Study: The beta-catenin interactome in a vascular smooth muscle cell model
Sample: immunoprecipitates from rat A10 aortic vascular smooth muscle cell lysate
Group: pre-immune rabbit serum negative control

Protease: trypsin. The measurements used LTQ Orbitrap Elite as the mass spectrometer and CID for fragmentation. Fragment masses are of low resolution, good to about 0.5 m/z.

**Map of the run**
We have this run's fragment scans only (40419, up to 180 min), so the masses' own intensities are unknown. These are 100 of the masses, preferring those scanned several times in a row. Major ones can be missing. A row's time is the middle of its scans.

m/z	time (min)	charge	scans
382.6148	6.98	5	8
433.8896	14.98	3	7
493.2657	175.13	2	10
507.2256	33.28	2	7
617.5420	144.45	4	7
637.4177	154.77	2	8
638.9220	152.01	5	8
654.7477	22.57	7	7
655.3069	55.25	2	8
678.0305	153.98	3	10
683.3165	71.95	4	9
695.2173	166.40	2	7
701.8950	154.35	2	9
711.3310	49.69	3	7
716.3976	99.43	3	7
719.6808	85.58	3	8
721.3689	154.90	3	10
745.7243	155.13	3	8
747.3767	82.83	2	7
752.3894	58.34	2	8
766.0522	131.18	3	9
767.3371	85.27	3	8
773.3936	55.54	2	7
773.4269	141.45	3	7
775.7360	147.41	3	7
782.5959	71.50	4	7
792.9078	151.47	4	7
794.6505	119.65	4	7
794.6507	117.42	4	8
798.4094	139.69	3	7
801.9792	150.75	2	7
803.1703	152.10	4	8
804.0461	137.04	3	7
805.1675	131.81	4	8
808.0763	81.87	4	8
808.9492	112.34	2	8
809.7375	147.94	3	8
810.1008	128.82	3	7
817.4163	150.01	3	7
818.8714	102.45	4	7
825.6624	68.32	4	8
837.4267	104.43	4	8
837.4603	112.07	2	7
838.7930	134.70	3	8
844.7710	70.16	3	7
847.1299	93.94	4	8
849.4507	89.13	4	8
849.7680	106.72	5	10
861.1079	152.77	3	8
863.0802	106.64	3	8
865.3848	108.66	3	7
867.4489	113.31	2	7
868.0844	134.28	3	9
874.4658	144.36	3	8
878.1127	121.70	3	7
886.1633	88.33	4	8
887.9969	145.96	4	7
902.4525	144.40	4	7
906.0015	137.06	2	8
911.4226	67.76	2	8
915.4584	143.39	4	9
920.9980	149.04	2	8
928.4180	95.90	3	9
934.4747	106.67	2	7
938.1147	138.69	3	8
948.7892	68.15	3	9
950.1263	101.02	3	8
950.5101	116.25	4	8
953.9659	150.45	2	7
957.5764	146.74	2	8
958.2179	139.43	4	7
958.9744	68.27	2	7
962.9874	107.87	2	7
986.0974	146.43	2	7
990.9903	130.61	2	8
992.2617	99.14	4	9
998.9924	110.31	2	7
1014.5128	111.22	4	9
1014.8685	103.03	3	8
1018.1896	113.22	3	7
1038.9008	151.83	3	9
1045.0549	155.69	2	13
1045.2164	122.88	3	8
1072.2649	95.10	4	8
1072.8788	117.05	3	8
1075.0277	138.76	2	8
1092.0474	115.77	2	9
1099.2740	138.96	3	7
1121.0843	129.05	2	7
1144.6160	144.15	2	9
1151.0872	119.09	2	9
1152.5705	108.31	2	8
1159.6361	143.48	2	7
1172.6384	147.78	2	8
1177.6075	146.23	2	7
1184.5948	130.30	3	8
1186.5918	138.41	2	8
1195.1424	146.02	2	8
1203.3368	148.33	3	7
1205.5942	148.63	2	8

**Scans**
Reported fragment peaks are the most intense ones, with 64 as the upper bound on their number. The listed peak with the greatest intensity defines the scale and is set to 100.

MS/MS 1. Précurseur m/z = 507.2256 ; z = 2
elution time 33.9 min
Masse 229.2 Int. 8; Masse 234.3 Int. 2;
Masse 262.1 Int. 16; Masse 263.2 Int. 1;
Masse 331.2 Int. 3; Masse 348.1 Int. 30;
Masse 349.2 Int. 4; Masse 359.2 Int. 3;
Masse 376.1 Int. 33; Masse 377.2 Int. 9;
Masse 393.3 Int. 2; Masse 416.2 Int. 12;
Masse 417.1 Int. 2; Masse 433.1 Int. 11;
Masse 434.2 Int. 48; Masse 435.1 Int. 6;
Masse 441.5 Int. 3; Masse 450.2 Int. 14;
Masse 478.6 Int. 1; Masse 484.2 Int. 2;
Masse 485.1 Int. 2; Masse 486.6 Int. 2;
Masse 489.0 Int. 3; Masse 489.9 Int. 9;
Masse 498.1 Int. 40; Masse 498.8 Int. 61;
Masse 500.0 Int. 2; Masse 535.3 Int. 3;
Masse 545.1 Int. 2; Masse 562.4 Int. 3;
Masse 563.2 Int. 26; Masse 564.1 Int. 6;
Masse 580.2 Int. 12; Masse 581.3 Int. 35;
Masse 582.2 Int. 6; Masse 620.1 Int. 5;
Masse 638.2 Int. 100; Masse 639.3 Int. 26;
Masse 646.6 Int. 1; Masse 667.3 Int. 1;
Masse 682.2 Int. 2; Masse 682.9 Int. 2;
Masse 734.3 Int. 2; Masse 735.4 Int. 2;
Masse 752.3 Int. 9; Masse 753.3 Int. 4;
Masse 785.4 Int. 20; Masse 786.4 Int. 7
Putative peptide: GGNFGFGDSR
Confidence: 0.99
Peak labels:
* 229.2 = b_3
* 262.1 = y_2
* 348.1 = a_4
* 376.1 = b_4
* 377.2 = y_3
* 416.2 = y_4-H2O or b_5-NH3
* 433.1 = b_5
* 434.2 = y_4
* 435.1 = y_4+i
* 450.2 = y_8^2
* 498.1 = prec-H2O^2
* 563.2 = b_6-NH3
* 580.2 = b_6
* 581.3 = y_5
* 582.2 = y_5+i
* 638.2 = y_6
* 639.3 = y_6+i
* 734.3 = b_8-H2O
* 735.4 = b_8-NH3
* 752.3 = b_8
* 753.3 = b_8+i
* 785.4 = y_7
* 786.4 = y_7+i

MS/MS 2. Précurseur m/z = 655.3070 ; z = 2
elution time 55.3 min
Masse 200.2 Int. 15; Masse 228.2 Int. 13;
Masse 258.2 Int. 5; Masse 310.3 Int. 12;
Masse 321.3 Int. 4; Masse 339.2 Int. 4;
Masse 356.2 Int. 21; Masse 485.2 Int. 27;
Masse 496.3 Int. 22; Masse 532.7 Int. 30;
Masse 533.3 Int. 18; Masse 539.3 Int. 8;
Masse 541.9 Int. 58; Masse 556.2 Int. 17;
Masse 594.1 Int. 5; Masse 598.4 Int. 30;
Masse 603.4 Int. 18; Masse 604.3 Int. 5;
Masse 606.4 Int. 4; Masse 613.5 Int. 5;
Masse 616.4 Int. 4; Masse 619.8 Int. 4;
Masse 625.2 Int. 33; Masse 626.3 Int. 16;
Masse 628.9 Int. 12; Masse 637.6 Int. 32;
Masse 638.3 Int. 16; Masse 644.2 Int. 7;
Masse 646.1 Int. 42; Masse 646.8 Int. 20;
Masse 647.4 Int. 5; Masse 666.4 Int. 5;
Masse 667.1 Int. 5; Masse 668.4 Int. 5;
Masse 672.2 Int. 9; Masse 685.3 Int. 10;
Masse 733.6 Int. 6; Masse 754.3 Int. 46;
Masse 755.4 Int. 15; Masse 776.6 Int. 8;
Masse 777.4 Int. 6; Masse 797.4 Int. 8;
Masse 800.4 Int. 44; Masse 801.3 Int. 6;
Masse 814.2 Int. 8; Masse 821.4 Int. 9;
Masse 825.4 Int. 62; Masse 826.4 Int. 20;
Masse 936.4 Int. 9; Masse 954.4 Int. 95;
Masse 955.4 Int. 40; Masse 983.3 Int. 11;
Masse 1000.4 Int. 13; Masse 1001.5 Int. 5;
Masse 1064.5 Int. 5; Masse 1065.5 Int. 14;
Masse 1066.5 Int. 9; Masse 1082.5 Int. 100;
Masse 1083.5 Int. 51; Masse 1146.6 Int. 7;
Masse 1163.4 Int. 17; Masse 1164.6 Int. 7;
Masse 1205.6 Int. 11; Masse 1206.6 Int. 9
Putative peptide: NLQEAEEWYK
Confidence: 0.99
Peak labels:
* 200.2 = a_2
* 228.2 = b_2
* 310.3 = y_2
* 339.2 = b_3-NH3
* 356.2 = b_3
* 485.2 = b_4
* 496.3 = y_3
* 532.7 = y_8-H2O^2
* 539.3 = b_5-NH3
* 541.9 = y_8^2
* 556.2 = b_5
* 598.4 = y_9^2
* 625.2 = y_4
* 626.3 = y_4+i
* 646.1 = prec-H2O^2
* 668.4 = b_6-NH3
* 685.3 = b_6
* 754.3 = y_5
* 755.4 = y_5+i
* 797.4 = b_7-NH3
* 814.2 = b_7
* 825.4 = y_6
* 826.4 = y_6+i
* 936.4 = y_7-H2O
* 954.4 = y_7
* 955.4 = y_7+i
* 1000.4 = b_8
* 1001.5 = b_8+i
* 1064.5 = y_8-H2O
* 1065.5 = y_8-NH3
* 1066.5 = y_8-NH3+i
* 1082.5 = y_8
* 1083.5 = y_8+i
* 1146.6 = b_9-NH3
* 1163.4 = b_9
* 1164.6 = b_9+i

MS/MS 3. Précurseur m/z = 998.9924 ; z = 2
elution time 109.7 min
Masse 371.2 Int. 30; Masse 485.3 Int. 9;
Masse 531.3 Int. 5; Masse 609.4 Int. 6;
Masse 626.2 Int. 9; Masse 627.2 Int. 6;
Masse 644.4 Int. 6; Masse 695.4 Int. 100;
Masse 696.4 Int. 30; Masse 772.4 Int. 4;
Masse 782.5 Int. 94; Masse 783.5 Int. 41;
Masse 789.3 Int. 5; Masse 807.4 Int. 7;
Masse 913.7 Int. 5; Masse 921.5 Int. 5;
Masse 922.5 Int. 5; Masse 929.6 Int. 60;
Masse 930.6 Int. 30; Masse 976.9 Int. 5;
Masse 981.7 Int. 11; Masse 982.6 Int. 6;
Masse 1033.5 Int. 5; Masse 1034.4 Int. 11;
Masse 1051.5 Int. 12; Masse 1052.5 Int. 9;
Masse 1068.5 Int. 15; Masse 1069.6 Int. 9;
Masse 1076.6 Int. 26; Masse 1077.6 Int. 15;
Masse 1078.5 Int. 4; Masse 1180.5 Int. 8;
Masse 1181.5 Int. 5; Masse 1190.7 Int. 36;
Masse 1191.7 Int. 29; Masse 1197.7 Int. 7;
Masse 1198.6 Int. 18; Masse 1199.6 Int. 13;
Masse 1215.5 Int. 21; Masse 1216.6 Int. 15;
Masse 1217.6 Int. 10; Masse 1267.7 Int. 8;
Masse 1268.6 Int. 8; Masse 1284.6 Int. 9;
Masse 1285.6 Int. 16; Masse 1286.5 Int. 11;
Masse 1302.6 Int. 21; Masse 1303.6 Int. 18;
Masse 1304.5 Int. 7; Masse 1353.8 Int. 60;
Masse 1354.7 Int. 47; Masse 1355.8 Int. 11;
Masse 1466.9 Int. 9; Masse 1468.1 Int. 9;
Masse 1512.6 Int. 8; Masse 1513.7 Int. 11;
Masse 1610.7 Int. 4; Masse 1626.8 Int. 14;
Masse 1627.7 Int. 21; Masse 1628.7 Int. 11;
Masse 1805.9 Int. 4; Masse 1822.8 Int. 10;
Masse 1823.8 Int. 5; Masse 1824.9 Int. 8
Putative peptide: ATENDIYNFFSPLNPVR
Confidence: 0.99
Peak labels:
* 371.2 = y_3
* 485.3 = y_4
* 531.3 = b_5
* 626.2 = b_6-H2O
* 644.4 = b_6
* 695.4 = y_6
* 696.4 = y_6+i
* 782.5 = y_7
* 783.5 = y_7+i
* 789.3 = b_7-H2O
* 807.4 = b_7
* 921.5 = b_8
* 929.6 = y_8
* 930.6 = y_8+i
* 1051.5 = b_9-NH3
* 1052.5 = b_9-NH3+i
* 1068.5 = b_9
* 1069.6 = b_9+i
* 1076.6 = y_9
* 1077.6 = y_9+i
* 1190.7 = y_10
* 1191.7 = y_10+i
* 1197.7 = b_10-H2O
* 1198.6 = b_10-NH3
* 1199.6 = b_10-NH3+i
* 1215.5 = b_10
* 1216.6 = b_10+i
* 1284.6 = b_11-H2O
* 1285.6 = b_11-NH3
* 1286.5 = b_11-NH3+i
* 1302.6 = b_11
* 1303.6 = b_11+i
* 1353.8 = y_11
* 1354.7 = y_11+i
* 1466.9 = y_12
* 1468.1 = y_12+i
* 1512.6 = b_13
* 1626.8 = b_14
* 1805.9 = b_16-NH3
* 1822.8 = b_16
* 1823.8 = b_16+i
* 1824.9 = y_15

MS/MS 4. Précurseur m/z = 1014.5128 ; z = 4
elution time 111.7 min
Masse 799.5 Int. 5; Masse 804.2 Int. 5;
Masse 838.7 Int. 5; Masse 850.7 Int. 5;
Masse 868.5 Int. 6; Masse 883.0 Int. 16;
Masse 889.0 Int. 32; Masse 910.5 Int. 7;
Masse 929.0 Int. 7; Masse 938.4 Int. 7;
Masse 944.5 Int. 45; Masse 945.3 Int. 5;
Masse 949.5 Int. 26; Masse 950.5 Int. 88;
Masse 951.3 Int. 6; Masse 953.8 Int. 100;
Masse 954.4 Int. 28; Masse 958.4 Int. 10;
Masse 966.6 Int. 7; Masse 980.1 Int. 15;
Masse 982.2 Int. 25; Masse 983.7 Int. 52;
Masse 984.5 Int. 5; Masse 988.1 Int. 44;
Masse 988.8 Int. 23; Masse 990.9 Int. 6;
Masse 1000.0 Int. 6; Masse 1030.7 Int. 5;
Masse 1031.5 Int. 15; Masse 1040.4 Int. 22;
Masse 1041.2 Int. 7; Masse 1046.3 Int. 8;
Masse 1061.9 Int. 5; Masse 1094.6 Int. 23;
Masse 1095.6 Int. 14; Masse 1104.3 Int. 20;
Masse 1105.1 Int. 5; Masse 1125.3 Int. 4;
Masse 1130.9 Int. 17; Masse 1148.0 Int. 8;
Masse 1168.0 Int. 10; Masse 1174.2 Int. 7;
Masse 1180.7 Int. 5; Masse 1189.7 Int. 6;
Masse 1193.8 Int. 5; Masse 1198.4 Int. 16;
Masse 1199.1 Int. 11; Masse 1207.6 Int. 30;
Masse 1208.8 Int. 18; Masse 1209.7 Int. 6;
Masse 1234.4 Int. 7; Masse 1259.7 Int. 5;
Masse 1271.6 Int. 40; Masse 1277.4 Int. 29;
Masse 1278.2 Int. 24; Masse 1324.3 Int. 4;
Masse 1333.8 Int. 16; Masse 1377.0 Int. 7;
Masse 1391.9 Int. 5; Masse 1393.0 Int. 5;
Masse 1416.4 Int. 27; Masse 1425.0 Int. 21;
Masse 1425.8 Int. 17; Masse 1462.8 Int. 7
Putative peptide: IIPTLEEGLQLPSPTATSQLPLESDAVEC(cam)LNYQHYK
Confidence: 0.90
Peak labels:
* 889.0 = y_23^3
* 950.5 = y_25^3
* 966.6 = b_9
* 980.1 = b_19-H2O^2
* 983.7 = y_16^2
* 988.1 = y_26^3
* 1094.6 = b_10
* 1095.6 = b_10+i
* 1104.3 = y_18^2
* 1198.4 = y_20^2
* 1207.6 = b_11
* 1208.8 = b_11+i
* 1391.9 = b_13
* 1425.0 = y_25^2

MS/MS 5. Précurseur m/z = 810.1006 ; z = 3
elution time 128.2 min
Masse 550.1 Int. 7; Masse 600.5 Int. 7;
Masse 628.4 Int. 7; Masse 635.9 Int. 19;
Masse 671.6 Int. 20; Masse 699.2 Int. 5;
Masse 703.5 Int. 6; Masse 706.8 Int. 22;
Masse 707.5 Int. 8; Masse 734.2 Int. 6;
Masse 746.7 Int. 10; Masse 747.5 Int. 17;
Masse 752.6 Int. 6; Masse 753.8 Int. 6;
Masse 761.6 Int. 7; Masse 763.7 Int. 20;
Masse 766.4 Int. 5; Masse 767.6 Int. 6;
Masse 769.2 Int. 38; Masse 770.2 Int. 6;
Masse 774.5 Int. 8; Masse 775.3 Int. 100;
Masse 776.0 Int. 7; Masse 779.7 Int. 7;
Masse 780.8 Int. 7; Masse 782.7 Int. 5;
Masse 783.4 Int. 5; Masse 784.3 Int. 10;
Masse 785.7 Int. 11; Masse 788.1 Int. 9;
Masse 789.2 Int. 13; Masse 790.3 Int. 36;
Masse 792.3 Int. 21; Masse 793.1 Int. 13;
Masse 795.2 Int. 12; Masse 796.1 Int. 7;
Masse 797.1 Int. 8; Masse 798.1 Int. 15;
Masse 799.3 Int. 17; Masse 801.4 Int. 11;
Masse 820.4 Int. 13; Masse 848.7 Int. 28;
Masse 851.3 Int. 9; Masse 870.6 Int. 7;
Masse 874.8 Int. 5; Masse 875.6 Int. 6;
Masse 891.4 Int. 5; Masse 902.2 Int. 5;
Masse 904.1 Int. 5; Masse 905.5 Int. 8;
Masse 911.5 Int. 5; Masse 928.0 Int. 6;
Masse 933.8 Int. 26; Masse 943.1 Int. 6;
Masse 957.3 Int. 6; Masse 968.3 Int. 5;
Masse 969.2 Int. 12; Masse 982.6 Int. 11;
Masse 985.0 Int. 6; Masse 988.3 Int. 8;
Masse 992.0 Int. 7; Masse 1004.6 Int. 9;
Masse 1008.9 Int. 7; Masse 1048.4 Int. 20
Putative peptide: DLSAAGIGLLAAATQSLSM(cam)PASLGR
Confidence: 0.40
Peak labels:
* 628.4 = b_7
* 875.6 = y_8
* 911.5 = b_10
* 982.6 = b_11

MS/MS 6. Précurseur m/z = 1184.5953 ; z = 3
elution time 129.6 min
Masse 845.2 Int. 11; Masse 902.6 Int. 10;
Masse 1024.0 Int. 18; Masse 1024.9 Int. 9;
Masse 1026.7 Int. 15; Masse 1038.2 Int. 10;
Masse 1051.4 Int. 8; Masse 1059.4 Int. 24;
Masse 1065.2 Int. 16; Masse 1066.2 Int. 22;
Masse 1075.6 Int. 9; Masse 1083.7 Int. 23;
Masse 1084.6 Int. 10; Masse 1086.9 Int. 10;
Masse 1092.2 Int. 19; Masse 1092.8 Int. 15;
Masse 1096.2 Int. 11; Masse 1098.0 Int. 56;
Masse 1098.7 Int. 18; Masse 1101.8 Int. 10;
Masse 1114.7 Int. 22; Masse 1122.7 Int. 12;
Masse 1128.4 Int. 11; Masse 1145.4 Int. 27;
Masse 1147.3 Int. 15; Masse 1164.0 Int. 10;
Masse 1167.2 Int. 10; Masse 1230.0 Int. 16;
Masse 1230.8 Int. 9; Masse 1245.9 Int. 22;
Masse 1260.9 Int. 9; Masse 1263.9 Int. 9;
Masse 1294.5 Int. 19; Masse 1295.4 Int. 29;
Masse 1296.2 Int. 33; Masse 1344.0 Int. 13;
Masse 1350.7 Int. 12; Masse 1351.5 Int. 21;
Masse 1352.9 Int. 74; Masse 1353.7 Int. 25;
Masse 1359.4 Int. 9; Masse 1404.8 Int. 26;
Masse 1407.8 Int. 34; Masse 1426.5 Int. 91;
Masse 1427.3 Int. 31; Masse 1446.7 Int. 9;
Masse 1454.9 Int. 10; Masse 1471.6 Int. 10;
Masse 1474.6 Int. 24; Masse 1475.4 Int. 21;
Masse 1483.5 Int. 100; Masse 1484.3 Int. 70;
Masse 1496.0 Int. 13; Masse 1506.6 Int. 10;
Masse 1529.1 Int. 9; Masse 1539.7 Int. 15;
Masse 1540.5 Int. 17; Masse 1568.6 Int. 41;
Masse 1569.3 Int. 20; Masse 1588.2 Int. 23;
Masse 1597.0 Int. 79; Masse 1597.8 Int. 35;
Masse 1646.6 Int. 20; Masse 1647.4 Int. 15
Putative peptide: LFVGGLNFNTDEQALEDHFSSFGPISE(cam)VVVVK
Confidence: 0.65
Peak labels:
* 1026.7 = y_9
* 1083.7 = y_10
* 1084.6 = y_10+i
* 1098.0 = y_30^3
* 1230.8 = y_11
* 1263.9 = b_23^2
* 1352.9 = y_24^2
* 1404.8 = y_13
* 1426.5 = y_25^2
* 1483.5 = y_26^2
* 1506.6 = b_14
* 1539.7 = y_27^2
* 1568.6 = y_28^2
* 1597.0 = y_29^2
* 1646.6 = y_30^2

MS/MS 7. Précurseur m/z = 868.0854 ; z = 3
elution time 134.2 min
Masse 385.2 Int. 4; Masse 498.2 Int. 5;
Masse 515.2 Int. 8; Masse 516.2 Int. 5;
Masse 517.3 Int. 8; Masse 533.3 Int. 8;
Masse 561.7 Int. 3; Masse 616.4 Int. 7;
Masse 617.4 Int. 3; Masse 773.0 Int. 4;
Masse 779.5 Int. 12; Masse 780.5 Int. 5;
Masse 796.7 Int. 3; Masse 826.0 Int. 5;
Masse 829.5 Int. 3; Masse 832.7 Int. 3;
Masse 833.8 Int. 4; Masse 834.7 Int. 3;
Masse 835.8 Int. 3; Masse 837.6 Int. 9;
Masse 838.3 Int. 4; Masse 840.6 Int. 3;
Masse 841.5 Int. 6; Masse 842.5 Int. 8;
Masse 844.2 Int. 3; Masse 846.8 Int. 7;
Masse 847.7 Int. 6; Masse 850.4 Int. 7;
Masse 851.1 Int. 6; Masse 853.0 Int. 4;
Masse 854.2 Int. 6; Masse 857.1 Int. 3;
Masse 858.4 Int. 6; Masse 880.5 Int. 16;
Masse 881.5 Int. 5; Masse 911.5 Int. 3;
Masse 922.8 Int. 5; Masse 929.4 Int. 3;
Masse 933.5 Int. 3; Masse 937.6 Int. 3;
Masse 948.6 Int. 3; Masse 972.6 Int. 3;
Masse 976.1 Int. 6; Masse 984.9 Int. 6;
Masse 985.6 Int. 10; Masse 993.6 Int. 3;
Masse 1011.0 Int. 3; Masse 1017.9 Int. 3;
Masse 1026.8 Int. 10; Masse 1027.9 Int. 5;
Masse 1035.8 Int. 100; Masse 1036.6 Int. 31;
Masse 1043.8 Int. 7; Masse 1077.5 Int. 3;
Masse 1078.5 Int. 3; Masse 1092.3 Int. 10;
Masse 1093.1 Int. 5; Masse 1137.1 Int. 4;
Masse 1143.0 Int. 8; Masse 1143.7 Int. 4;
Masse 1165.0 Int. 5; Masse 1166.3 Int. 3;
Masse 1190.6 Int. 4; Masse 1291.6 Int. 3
Putative peptide: GNFTLPEVAEC(cam)FDEITYVELQK
Confidence: 0.99
Peak labels:
* 515.2 = b_5-H2O
* 517.3 = y_4
* 533.3 = b_5
* 616.4 = y_5
* 617.4 = y_5+i
* 773.0 = y_12^2
* 779.5 = y_6
* 780.5 = y_6+i
* 837.6 = y_13^2
* 858.4 = b_8
* 880.5 = y_7
* 881.5 = y_7+i
* 911.5 = b_9-H2O
* 929.4 = b_9
* 993.6 = y_8
* 1026.8 = y_17-H2O^2
* 1035.8 = y_17^2
* 1092.3 = y_18^2
* 1143.0 = y_19^2

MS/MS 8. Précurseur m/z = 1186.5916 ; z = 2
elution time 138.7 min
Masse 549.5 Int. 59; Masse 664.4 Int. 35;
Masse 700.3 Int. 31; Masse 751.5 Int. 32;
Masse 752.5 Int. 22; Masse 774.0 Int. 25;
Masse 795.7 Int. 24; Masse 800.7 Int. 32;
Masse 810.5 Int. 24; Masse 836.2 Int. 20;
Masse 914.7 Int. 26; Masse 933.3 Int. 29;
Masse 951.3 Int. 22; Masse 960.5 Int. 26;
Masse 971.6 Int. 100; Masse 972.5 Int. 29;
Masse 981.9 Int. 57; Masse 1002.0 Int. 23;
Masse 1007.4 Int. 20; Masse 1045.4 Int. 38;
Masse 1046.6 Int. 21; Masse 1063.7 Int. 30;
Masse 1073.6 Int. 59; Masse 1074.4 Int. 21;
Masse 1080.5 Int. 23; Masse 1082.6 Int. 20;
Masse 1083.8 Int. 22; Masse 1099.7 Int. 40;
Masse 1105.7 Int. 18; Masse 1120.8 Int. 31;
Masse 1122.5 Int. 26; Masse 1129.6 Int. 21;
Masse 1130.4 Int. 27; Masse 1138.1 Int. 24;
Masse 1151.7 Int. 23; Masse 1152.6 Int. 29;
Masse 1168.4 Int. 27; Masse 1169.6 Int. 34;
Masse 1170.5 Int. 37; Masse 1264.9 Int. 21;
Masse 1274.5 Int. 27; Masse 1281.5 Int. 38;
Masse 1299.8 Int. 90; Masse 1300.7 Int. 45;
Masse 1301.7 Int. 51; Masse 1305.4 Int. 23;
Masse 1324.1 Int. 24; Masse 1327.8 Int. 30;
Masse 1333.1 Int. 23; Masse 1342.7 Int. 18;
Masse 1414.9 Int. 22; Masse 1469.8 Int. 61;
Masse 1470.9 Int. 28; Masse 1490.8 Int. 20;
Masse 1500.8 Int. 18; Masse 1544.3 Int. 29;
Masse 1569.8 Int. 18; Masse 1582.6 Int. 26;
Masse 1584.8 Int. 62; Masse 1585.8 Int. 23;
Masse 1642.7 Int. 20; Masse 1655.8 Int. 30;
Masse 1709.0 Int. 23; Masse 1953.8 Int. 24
Putative peptide: FLVLDEADGLLSQGYSDFINR
Confidence: 0.99
Peak labels:
* 549.5 = y_4
* 664.4 = y_5
* 751.5 = y_6
* 914.7 = y_7
* 960.5 = b_9
* 971.6 = y_8
* 972.5 = y_8+i
* 1073.6 = b_10
* 1074.4 = b_10+i
* 1082.6 = y_9-NH3
* 1099.7 = y_9
* 1299.8 = y_11
* 1300.7 = y_11+i
* 1469.8 = y_13
* 1470.9 = y_13+i
* 1584.8 = y_14
* 1585.8 = y_14+i
* 1655.8 = y_15
* 1709.0 = b_16

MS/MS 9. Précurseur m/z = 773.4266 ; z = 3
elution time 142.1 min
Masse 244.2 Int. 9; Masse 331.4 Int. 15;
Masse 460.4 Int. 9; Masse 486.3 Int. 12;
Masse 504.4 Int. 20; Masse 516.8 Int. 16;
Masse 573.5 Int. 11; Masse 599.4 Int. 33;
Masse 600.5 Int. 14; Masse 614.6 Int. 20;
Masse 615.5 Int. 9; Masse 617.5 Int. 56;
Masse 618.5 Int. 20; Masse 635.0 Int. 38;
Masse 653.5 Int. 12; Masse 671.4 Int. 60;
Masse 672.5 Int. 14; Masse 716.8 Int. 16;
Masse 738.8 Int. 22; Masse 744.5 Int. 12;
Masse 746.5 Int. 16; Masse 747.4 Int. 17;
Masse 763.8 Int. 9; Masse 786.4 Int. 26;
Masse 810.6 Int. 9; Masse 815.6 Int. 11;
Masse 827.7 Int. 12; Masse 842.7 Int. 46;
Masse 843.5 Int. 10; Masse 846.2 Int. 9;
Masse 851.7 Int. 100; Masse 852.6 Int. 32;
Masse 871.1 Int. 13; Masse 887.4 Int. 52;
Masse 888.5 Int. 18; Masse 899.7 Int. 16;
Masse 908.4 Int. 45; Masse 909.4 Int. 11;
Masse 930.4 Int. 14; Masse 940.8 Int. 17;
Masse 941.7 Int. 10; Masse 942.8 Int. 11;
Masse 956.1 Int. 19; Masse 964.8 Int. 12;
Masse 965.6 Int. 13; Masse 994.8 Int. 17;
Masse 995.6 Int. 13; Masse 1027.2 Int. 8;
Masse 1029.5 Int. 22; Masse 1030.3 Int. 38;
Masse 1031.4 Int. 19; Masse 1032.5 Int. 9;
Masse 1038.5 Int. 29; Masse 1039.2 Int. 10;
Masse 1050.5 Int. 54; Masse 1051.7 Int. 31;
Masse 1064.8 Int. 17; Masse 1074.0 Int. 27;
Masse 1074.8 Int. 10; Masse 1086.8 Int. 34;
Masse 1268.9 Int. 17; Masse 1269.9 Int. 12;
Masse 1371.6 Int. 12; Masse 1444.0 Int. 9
Putative peptide: TAAFLLPILSQIYTDGPGEALK
Confidence: 0.99
Peak labels:
* 244.2 = b_3
* 331.4 = y_3
* 460.4 = y_4
* 486.3 = b_5-H2O
* 504.4 = b_5
* 573.5 = y_11-H2O^2
* 599.4 = b_6-H2O
* 600.5 = b_6-H2O+i
* 617.5 = b_6
* 618.5 = b_6+i
* 635.0 = b_12^2
* 671.4 = y_7
* 672.5 = y_7+i
* 746.5 = y_14^2
* 786.4 = y_8
* 815.6 = b_15-H2O^2
* 851.7 = y_16^2
* 887.4 = y_9
* 888.5 = y_9+i
* 908.4 = y_17^2
* 930.4 = b_18^2
* 964.8 = y_18^2
* 994.8 = b_19^2
* 1030.3 = b_20^2
* 1038.5 = y_19^2
* 1050.5 = y_10
* 1051.7 = y_10+i
* 1064.8 = y_20-H2O^2
* 1074.0 = y_20^2
* 1086.8 = b_21^2
* 1268.9 = b_12
* 1269.9 = b_12+i

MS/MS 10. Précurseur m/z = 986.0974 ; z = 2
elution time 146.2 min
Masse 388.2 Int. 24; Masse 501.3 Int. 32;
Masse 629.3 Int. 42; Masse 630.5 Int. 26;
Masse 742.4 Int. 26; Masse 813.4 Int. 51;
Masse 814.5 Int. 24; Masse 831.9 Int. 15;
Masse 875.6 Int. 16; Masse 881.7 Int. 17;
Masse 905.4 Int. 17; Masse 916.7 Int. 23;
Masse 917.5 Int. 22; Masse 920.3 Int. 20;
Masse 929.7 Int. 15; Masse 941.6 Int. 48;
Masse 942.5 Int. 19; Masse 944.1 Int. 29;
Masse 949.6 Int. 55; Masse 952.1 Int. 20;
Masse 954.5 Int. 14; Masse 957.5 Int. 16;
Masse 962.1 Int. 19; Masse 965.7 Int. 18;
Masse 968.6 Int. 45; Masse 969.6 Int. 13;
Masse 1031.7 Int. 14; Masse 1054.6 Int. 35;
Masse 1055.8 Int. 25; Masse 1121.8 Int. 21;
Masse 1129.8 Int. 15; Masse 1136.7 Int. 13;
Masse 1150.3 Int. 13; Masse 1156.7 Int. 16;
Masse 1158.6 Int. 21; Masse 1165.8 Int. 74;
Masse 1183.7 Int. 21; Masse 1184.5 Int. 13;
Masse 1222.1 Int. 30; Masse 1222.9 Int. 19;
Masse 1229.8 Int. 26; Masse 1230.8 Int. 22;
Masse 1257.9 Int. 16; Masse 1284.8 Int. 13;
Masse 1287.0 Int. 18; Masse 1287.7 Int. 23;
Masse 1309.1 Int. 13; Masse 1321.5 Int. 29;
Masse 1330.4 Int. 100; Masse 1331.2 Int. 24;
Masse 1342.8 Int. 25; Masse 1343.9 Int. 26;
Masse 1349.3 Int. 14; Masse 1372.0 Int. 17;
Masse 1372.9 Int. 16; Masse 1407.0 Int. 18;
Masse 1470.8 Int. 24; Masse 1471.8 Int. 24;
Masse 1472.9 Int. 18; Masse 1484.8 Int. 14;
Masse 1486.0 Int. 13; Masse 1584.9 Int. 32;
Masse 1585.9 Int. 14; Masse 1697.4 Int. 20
Putative peptide: LLLFLSTELQALQILQK
Confidence: 0.99
Peak labels:
* 388.2 = y_3
* 501.3 = y_4
* 629.3 = y_5
* 742.4 = y_6
* 813.4 = y_7
* 814.5 = y_7+i
* 929.7 = y_16^2
* 941.6 = y_8
* 942.5 = y_8+i
* 1054.6 = y_9
* 1055.8 = y_9+i
* 1158.6 = b_10
* 1183.7 = y_10
* 1184.5 = y_10+i
* 1229.8 = b_11
* 1230.8 = b_11+i
* 1284.8 = y_11
* 1342.8 = b_12
* 1343.9 = b_12+i
* 1470.8 = b_13
* 1471.8 = b_13+i
* 1484.8 = y_13
* 1486.0 = y_13+i

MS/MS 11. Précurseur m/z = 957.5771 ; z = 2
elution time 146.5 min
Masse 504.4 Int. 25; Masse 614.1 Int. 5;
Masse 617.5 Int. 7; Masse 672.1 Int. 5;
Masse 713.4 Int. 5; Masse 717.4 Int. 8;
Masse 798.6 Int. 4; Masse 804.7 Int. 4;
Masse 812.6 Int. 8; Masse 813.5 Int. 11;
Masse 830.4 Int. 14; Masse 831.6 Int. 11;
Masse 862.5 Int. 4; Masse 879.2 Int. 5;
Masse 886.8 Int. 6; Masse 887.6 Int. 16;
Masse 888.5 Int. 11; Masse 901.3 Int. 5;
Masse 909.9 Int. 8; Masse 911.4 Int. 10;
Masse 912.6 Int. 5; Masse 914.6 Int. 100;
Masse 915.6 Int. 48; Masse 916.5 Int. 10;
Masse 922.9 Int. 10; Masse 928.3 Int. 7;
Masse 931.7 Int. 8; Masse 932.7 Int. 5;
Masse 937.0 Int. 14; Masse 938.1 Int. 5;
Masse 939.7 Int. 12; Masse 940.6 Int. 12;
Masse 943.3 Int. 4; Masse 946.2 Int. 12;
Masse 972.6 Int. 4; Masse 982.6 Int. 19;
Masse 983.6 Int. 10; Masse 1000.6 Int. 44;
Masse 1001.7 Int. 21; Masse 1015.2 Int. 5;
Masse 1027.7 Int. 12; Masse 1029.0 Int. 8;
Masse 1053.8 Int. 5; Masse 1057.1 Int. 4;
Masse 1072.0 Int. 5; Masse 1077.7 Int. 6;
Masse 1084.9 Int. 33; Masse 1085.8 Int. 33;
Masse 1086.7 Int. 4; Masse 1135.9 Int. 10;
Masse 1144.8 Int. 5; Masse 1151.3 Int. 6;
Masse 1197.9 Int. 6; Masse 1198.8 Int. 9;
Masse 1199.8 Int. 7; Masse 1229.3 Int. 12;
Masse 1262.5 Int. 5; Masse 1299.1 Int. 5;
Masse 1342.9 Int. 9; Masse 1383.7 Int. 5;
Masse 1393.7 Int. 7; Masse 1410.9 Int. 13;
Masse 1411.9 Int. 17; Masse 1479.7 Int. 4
Putative peptide: AFAVVASALGIPSLLPFLK
Confidence: 0.90
Peak labels:
* 504.4 = y_4
* 617.5 = y_5
* 717.4 = b_8
* 812.6 = b_9-H2O
* 813.5 = y_16^2 or b_9-NH3
* 830.4 = b_9
* 887.6 = b_10
* 888.5 = b_10+i
* 914.6 = y_8
* 915.6 = y_8+i
* 972.6 = a_11
* 982.6 = b_11-H2O
* 983.6 = b_11-H2O+i
* 1000.6 = b_11
* 1001.7 = b_11+i
* 1027.7 = y_9
* 1084.9 = y_10
* 1197.9 = y_11
* 1410.9 = b_15

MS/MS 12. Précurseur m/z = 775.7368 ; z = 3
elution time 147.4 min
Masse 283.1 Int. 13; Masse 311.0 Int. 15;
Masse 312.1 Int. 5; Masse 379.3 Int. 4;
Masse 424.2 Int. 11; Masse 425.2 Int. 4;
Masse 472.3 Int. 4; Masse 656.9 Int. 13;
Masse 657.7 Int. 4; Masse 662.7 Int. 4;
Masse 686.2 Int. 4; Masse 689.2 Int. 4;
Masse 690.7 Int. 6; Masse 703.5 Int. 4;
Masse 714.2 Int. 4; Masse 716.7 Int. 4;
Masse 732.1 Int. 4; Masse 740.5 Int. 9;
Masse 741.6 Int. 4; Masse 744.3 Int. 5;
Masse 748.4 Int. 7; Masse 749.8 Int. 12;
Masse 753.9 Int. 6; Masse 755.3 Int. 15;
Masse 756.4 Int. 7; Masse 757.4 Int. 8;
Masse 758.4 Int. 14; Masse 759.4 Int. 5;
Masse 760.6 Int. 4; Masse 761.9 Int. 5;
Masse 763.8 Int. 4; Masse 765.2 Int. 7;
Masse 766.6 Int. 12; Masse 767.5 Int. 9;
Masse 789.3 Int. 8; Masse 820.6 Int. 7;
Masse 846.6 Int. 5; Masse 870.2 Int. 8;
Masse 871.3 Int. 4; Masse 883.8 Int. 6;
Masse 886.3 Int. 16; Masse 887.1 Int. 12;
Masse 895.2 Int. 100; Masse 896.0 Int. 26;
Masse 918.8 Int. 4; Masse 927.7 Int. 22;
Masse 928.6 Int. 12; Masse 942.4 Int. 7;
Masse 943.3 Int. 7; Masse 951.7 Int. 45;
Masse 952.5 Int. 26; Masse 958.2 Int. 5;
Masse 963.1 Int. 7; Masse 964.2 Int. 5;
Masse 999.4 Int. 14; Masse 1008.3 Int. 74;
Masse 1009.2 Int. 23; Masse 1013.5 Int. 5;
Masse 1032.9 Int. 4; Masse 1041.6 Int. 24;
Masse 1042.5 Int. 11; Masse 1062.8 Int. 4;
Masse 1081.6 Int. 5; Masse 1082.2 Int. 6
Putative peptide: YFILPDSLPLDTLLVDVEPK with a calcium ion in place of two protons (+37.947 Da); the site is not settled
Confidence: 0.90
Peak labels:
* 283.1 = a_2
* 311.0 = b_2
* 424.2 = b_3
* 425.2 = b_3+i
* 472.3 = y_4
* 656.9 = b_11^2
* 789.3 = y_14^2
* 820.6 = b_14^2
* 846.6 = y_15^2
* 895.2 = y_16^2
* 927.7 = b_16^2
* 951.7 = y_17^2
* 1008.3 = y_18^2
* 1013.5 = y_9
* 1041.6 = b_18^2

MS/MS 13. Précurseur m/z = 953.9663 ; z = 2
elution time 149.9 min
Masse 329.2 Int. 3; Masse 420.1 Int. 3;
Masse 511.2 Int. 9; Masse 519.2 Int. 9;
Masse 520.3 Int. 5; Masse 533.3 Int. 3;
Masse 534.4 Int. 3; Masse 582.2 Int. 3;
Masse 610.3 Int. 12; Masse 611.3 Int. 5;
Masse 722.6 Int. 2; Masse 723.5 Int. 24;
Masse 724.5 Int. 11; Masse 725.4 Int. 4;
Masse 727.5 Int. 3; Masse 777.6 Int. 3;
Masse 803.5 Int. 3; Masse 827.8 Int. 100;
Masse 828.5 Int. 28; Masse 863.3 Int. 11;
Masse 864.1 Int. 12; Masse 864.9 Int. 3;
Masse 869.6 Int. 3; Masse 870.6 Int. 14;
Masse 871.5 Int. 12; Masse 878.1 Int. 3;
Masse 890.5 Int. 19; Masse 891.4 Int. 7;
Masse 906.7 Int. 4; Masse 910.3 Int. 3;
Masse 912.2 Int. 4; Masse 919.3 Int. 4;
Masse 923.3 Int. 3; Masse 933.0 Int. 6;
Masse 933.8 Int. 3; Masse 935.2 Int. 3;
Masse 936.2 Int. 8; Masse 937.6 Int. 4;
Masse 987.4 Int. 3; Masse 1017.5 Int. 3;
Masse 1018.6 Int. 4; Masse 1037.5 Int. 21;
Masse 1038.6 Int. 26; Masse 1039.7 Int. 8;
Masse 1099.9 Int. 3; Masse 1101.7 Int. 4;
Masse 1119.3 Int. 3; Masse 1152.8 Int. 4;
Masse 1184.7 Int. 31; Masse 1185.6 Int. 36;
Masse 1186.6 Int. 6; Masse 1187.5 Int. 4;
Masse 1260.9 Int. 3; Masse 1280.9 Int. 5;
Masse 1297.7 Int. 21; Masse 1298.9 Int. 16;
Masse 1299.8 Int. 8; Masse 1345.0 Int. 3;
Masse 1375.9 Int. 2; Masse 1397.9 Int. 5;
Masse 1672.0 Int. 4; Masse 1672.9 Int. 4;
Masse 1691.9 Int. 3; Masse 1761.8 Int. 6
Putative peptide: (pyro)-QAAPC(cam)VLFFDELDSIAK
Confidence: 0.99
Peak labels:
* 511.2 = b_5
* 519.2 = y_9^2
* 533.3 = y_5
* 610.3 = b_6
* 611.3 = b_6+i
* 723.5 = b_7
* 724.5 = b_7+i
* 827.8 = y_14^2
* 863.3 = y_15^2
* 870.6 = b_8
* 890.5 = y_8
* 891.4 = y_8+i
* 1017.5 = b_9
* 1037.5 = y_9
* 1184.7 = y_10
* 1297.7 = y_11
* 1298.9 = y_11+i
* 1672.0 = b_15-H2O

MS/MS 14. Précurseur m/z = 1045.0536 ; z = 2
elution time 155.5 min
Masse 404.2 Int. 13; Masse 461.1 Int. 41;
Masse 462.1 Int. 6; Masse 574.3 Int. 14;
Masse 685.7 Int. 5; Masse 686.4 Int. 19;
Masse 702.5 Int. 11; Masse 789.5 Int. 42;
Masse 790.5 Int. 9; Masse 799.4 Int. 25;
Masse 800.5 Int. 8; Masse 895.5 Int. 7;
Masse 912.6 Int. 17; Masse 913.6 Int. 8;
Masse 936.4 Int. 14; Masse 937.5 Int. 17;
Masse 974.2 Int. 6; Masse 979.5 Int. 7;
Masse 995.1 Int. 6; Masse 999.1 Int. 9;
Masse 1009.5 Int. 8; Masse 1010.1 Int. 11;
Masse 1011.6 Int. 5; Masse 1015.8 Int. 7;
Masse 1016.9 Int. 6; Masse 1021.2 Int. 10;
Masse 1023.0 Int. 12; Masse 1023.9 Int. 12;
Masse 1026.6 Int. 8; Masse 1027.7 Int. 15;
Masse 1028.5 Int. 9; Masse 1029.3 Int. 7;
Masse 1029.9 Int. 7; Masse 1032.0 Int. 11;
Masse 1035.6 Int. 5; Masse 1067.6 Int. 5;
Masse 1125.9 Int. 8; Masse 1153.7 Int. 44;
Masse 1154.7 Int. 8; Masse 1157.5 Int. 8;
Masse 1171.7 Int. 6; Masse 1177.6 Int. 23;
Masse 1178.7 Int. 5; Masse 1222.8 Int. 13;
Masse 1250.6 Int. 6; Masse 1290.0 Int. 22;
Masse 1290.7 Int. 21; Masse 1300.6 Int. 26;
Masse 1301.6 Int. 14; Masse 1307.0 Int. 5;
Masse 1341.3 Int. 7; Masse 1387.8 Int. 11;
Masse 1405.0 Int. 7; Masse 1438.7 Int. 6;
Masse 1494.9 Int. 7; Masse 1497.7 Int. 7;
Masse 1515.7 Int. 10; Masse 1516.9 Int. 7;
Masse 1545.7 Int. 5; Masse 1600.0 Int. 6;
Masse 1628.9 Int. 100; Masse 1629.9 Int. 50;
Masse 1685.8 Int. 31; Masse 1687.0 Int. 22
Putative peptide: (cam)-DVTEALILQLFSQIGPC(cam)K
Confidence: 0.70
Peak labels:
* 404.2 = y_3
* 461.1 = y_4
* 462.1 = y_4+i
* 574.3 = y_5
* 686.4 = b_6
* 702.5 = y_6 or y_12^2
* 789.5 = y_7
* 790.5 = y_7+i
* 799.4 = b_7
* 800.5 = b_7+i
* 895.5 = b_8-NH3
* 912.6 = b_8
* 913.6 = b_8+i
* 936.4 = y_8
* 1153.7 = b_10
* 1154.7 = b_10+i
* 1177.6 = y_10
* 1178.7 = y_10+i
* 1290.7 = y_11
* 1300.6 = b_11
* 1301.6 = b_11+i
* 1387.8 = b_12
* 1497.7 = b_13-H2O
* 1515.7 = b_13
* 1628.9 = b_14
* 1629.9 = b_14+i
* 1685.8 = b_15

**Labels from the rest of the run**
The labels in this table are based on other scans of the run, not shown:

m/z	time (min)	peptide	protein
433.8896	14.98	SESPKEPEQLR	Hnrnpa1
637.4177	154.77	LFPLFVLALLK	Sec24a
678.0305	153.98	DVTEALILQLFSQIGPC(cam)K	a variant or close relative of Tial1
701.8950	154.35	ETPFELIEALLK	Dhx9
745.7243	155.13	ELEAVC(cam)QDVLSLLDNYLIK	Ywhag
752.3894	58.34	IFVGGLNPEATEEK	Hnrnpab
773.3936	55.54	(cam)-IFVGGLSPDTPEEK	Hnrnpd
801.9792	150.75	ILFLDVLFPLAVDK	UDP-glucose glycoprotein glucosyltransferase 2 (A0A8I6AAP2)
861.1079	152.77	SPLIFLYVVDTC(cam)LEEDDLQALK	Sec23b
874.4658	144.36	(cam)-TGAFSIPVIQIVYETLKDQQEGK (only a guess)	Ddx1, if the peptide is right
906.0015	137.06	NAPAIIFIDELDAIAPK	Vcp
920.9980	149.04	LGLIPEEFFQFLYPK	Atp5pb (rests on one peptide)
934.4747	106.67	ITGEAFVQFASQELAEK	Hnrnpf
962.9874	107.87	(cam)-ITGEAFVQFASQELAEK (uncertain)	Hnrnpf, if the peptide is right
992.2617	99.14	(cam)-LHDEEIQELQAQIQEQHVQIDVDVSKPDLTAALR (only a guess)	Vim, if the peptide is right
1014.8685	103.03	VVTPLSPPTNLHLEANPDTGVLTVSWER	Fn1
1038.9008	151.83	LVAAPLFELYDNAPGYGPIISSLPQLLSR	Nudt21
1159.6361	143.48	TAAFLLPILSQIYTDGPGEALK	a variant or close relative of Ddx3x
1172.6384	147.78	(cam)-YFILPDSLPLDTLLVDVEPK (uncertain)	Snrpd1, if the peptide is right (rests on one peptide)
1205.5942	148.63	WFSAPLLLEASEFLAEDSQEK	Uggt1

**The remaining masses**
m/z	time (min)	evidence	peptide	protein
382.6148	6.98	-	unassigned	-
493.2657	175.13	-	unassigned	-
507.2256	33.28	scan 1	GGNFGFGDSR	Hnrnpa2b1
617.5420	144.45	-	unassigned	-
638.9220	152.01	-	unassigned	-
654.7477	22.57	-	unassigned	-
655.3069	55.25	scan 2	NLQEAEEWYK	Vim (or a close relative)
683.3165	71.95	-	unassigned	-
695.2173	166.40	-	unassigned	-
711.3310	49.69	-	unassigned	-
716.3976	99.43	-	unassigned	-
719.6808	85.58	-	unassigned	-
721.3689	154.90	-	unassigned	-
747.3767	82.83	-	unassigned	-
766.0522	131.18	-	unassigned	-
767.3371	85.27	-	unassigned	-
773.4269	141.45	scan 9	TAAFLLPILSQIYTDGPGEALK	a variant or close relative of Ddx3x
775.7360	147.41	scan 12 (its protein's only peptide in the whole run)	YFILPDSLPLDTLLVDVEPK with a calcium ion in place of two protons (+37.947 Da); the site is not settled	Snrpd1 (rests on one peptide)
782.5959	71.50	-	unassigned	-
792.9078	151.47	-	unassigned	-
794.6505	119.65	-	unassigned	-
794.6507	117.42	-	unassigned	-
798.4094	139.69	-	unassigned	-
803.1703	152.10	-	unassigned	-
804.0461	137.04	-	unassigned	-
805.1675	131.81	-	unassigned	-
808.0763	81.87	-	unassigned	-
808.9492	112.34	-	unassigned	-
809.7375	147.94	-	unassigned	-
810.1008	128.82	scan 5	DLSAAGIGLLAAATQSLSM(cam)PASLGR (only a guess)	Matr3, if the peptide is right
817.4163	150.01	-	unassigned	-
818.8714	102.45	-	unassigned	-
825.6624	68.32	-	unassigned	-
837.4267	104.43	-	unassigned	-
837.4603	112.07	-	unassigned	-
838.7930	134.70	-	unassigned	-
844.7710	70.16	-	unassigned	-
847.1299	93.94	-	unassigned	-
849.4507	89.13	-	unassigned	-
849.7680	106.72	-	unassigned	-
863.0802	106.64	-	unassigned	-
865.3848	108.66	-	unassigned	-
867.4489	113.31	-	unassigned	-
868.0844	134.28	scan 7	GNFTLPEVAEC(cam)FDEITYVELQK	Hnrnpu
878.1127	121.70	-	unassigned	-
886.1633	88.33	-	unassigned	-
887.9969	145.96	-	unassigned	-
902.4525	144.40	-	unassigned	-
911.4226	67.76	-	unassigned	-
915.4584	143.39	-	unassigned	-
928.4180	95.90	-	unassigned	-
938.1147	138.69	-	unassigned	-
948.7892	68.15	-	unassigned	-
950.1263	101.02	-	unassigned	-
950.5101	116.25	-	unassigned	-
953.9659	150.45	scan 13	(pyro)-QAAPC(cam)VLFFDELDSIAK	Vcp
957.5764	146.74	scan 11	AFAVVASALGIPSLLPFLK	Sf3b1
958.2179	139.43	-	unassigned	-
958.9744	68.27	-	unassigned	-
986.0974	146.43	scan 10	LLLFLSTELQALQILQK	Fam98b
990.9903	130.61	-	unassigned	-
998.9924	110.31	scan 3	ATENDIYNFFSPLNPVR	Hnrnph1 (or a close relative)
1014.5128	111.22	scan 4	IIPTLEEGLQLPSPTATSQLPLESDAVEC(cam)LNYQHYK	Hnrnpk
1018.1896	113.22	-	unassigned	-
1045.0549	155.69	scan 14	(cam)-DVTEALILQLFSQIGPC(cam)K (uncertain)	a variant or close relative of Tial1, if the peptide is right
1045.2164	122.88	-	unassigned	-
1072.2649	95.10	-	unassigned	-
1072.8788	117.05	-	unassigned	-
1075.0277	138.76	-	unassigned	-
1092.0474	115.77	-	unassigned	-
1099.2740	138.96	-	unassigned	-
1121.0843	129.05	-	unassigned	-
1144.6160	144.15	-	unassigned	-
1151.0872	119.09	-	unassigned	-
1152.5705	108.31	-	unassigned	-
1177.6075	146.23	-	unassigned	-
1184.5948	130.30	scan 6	LFVGGLNFNTDEQALEDHFSSFGPISE(cam)VVVVK (uncertain)	Rbm3, if the peptide is right
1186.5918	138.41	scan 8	FLVLDEADGLLSQGYSDFINR	Ddx1
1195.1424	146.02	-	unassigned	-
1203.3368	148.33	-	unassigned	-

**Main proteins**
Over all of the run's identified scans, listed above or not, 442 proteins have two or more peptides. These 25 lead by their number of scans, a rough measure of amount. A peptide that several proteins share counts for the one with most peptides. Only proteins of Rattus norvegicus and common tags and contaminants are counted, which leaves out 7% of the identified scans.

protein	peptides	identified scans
RNA helicase (Ddx3x, D4ADE8)	46	645
ATP-dependent RNA helicase DDX1 (Ddx1, Q641Y8)	34	352
Heterogeneous nuclear ribonucleoproteins A2/B1 (Hnrnpa2b1, A7VJC2)	20	337
Heterogeneous nuclear ribonucleoprotein A1 (Hnrnpa1, P04256)	28	297
Vimentin (Vim, P31000)	28	287
Protein transport protein SEC23 (Sec23a, F7F6X6)	28	222
Heterogeneous nuclear ribonucleoprotein K (Hnrnpk, P61980)	16	203
Heterogeneous nuclear ribonucleoprotein A3 (Hnrnpa3, Q6URK4)	20	201
Heterogeneous nuclear ribonucleoprotein H (Hnrnph1, Q8VHV7)	18	196
Probable ATP-dependent RNA helicase DDX5 (Ddx5, A0A8I6G4Y3)	28	185
Myosin-9 (Myh9, Q62812)	44	167
Protein transport protein SEC23 (Sec23b, A0A8I5ZKS5)	23	154
Polyadenylate-binding protein 1 (Pabpc1, Q9EPH8)	31	150
Actin, cytoplasmic 2 (Actg1, P63259)	18	149
Clathrin heavy chain 1 (Cltc, P11442)	43	132
ATP-dependent RNA helicase A (Dhx9, A0A8I6ABZ7)	27	131
RNA transcription, translation and transport factor protein (Rtraf, Q6QI16)	12	127
Transitional endoplasmic reticulum ATPase (Vcp, P46462)	25	126
Fibronectin (Fn1, P04937)	44	121
Heterogeneous nuclear ribonucleoprotein L (Hnrnpl, F1LQ48)	21	120
Non-POU domain-containing octamer-binding protein (Nono, Q5FVM4)	17	114
RNA-splicing ligase RtcB homolog (Rtcb, Q6AYT3)	15	101
Heterogeneous nuclear ribonucleoprotein F (Hnrnpf, Q794E4)	13	101
UDP-glucose:glycoprotein glucosyltransferase 1 (Uggt1, Q9JLA3)	30	99
5'-3' exoribonuclease (Xrn2, A6K799)	27	99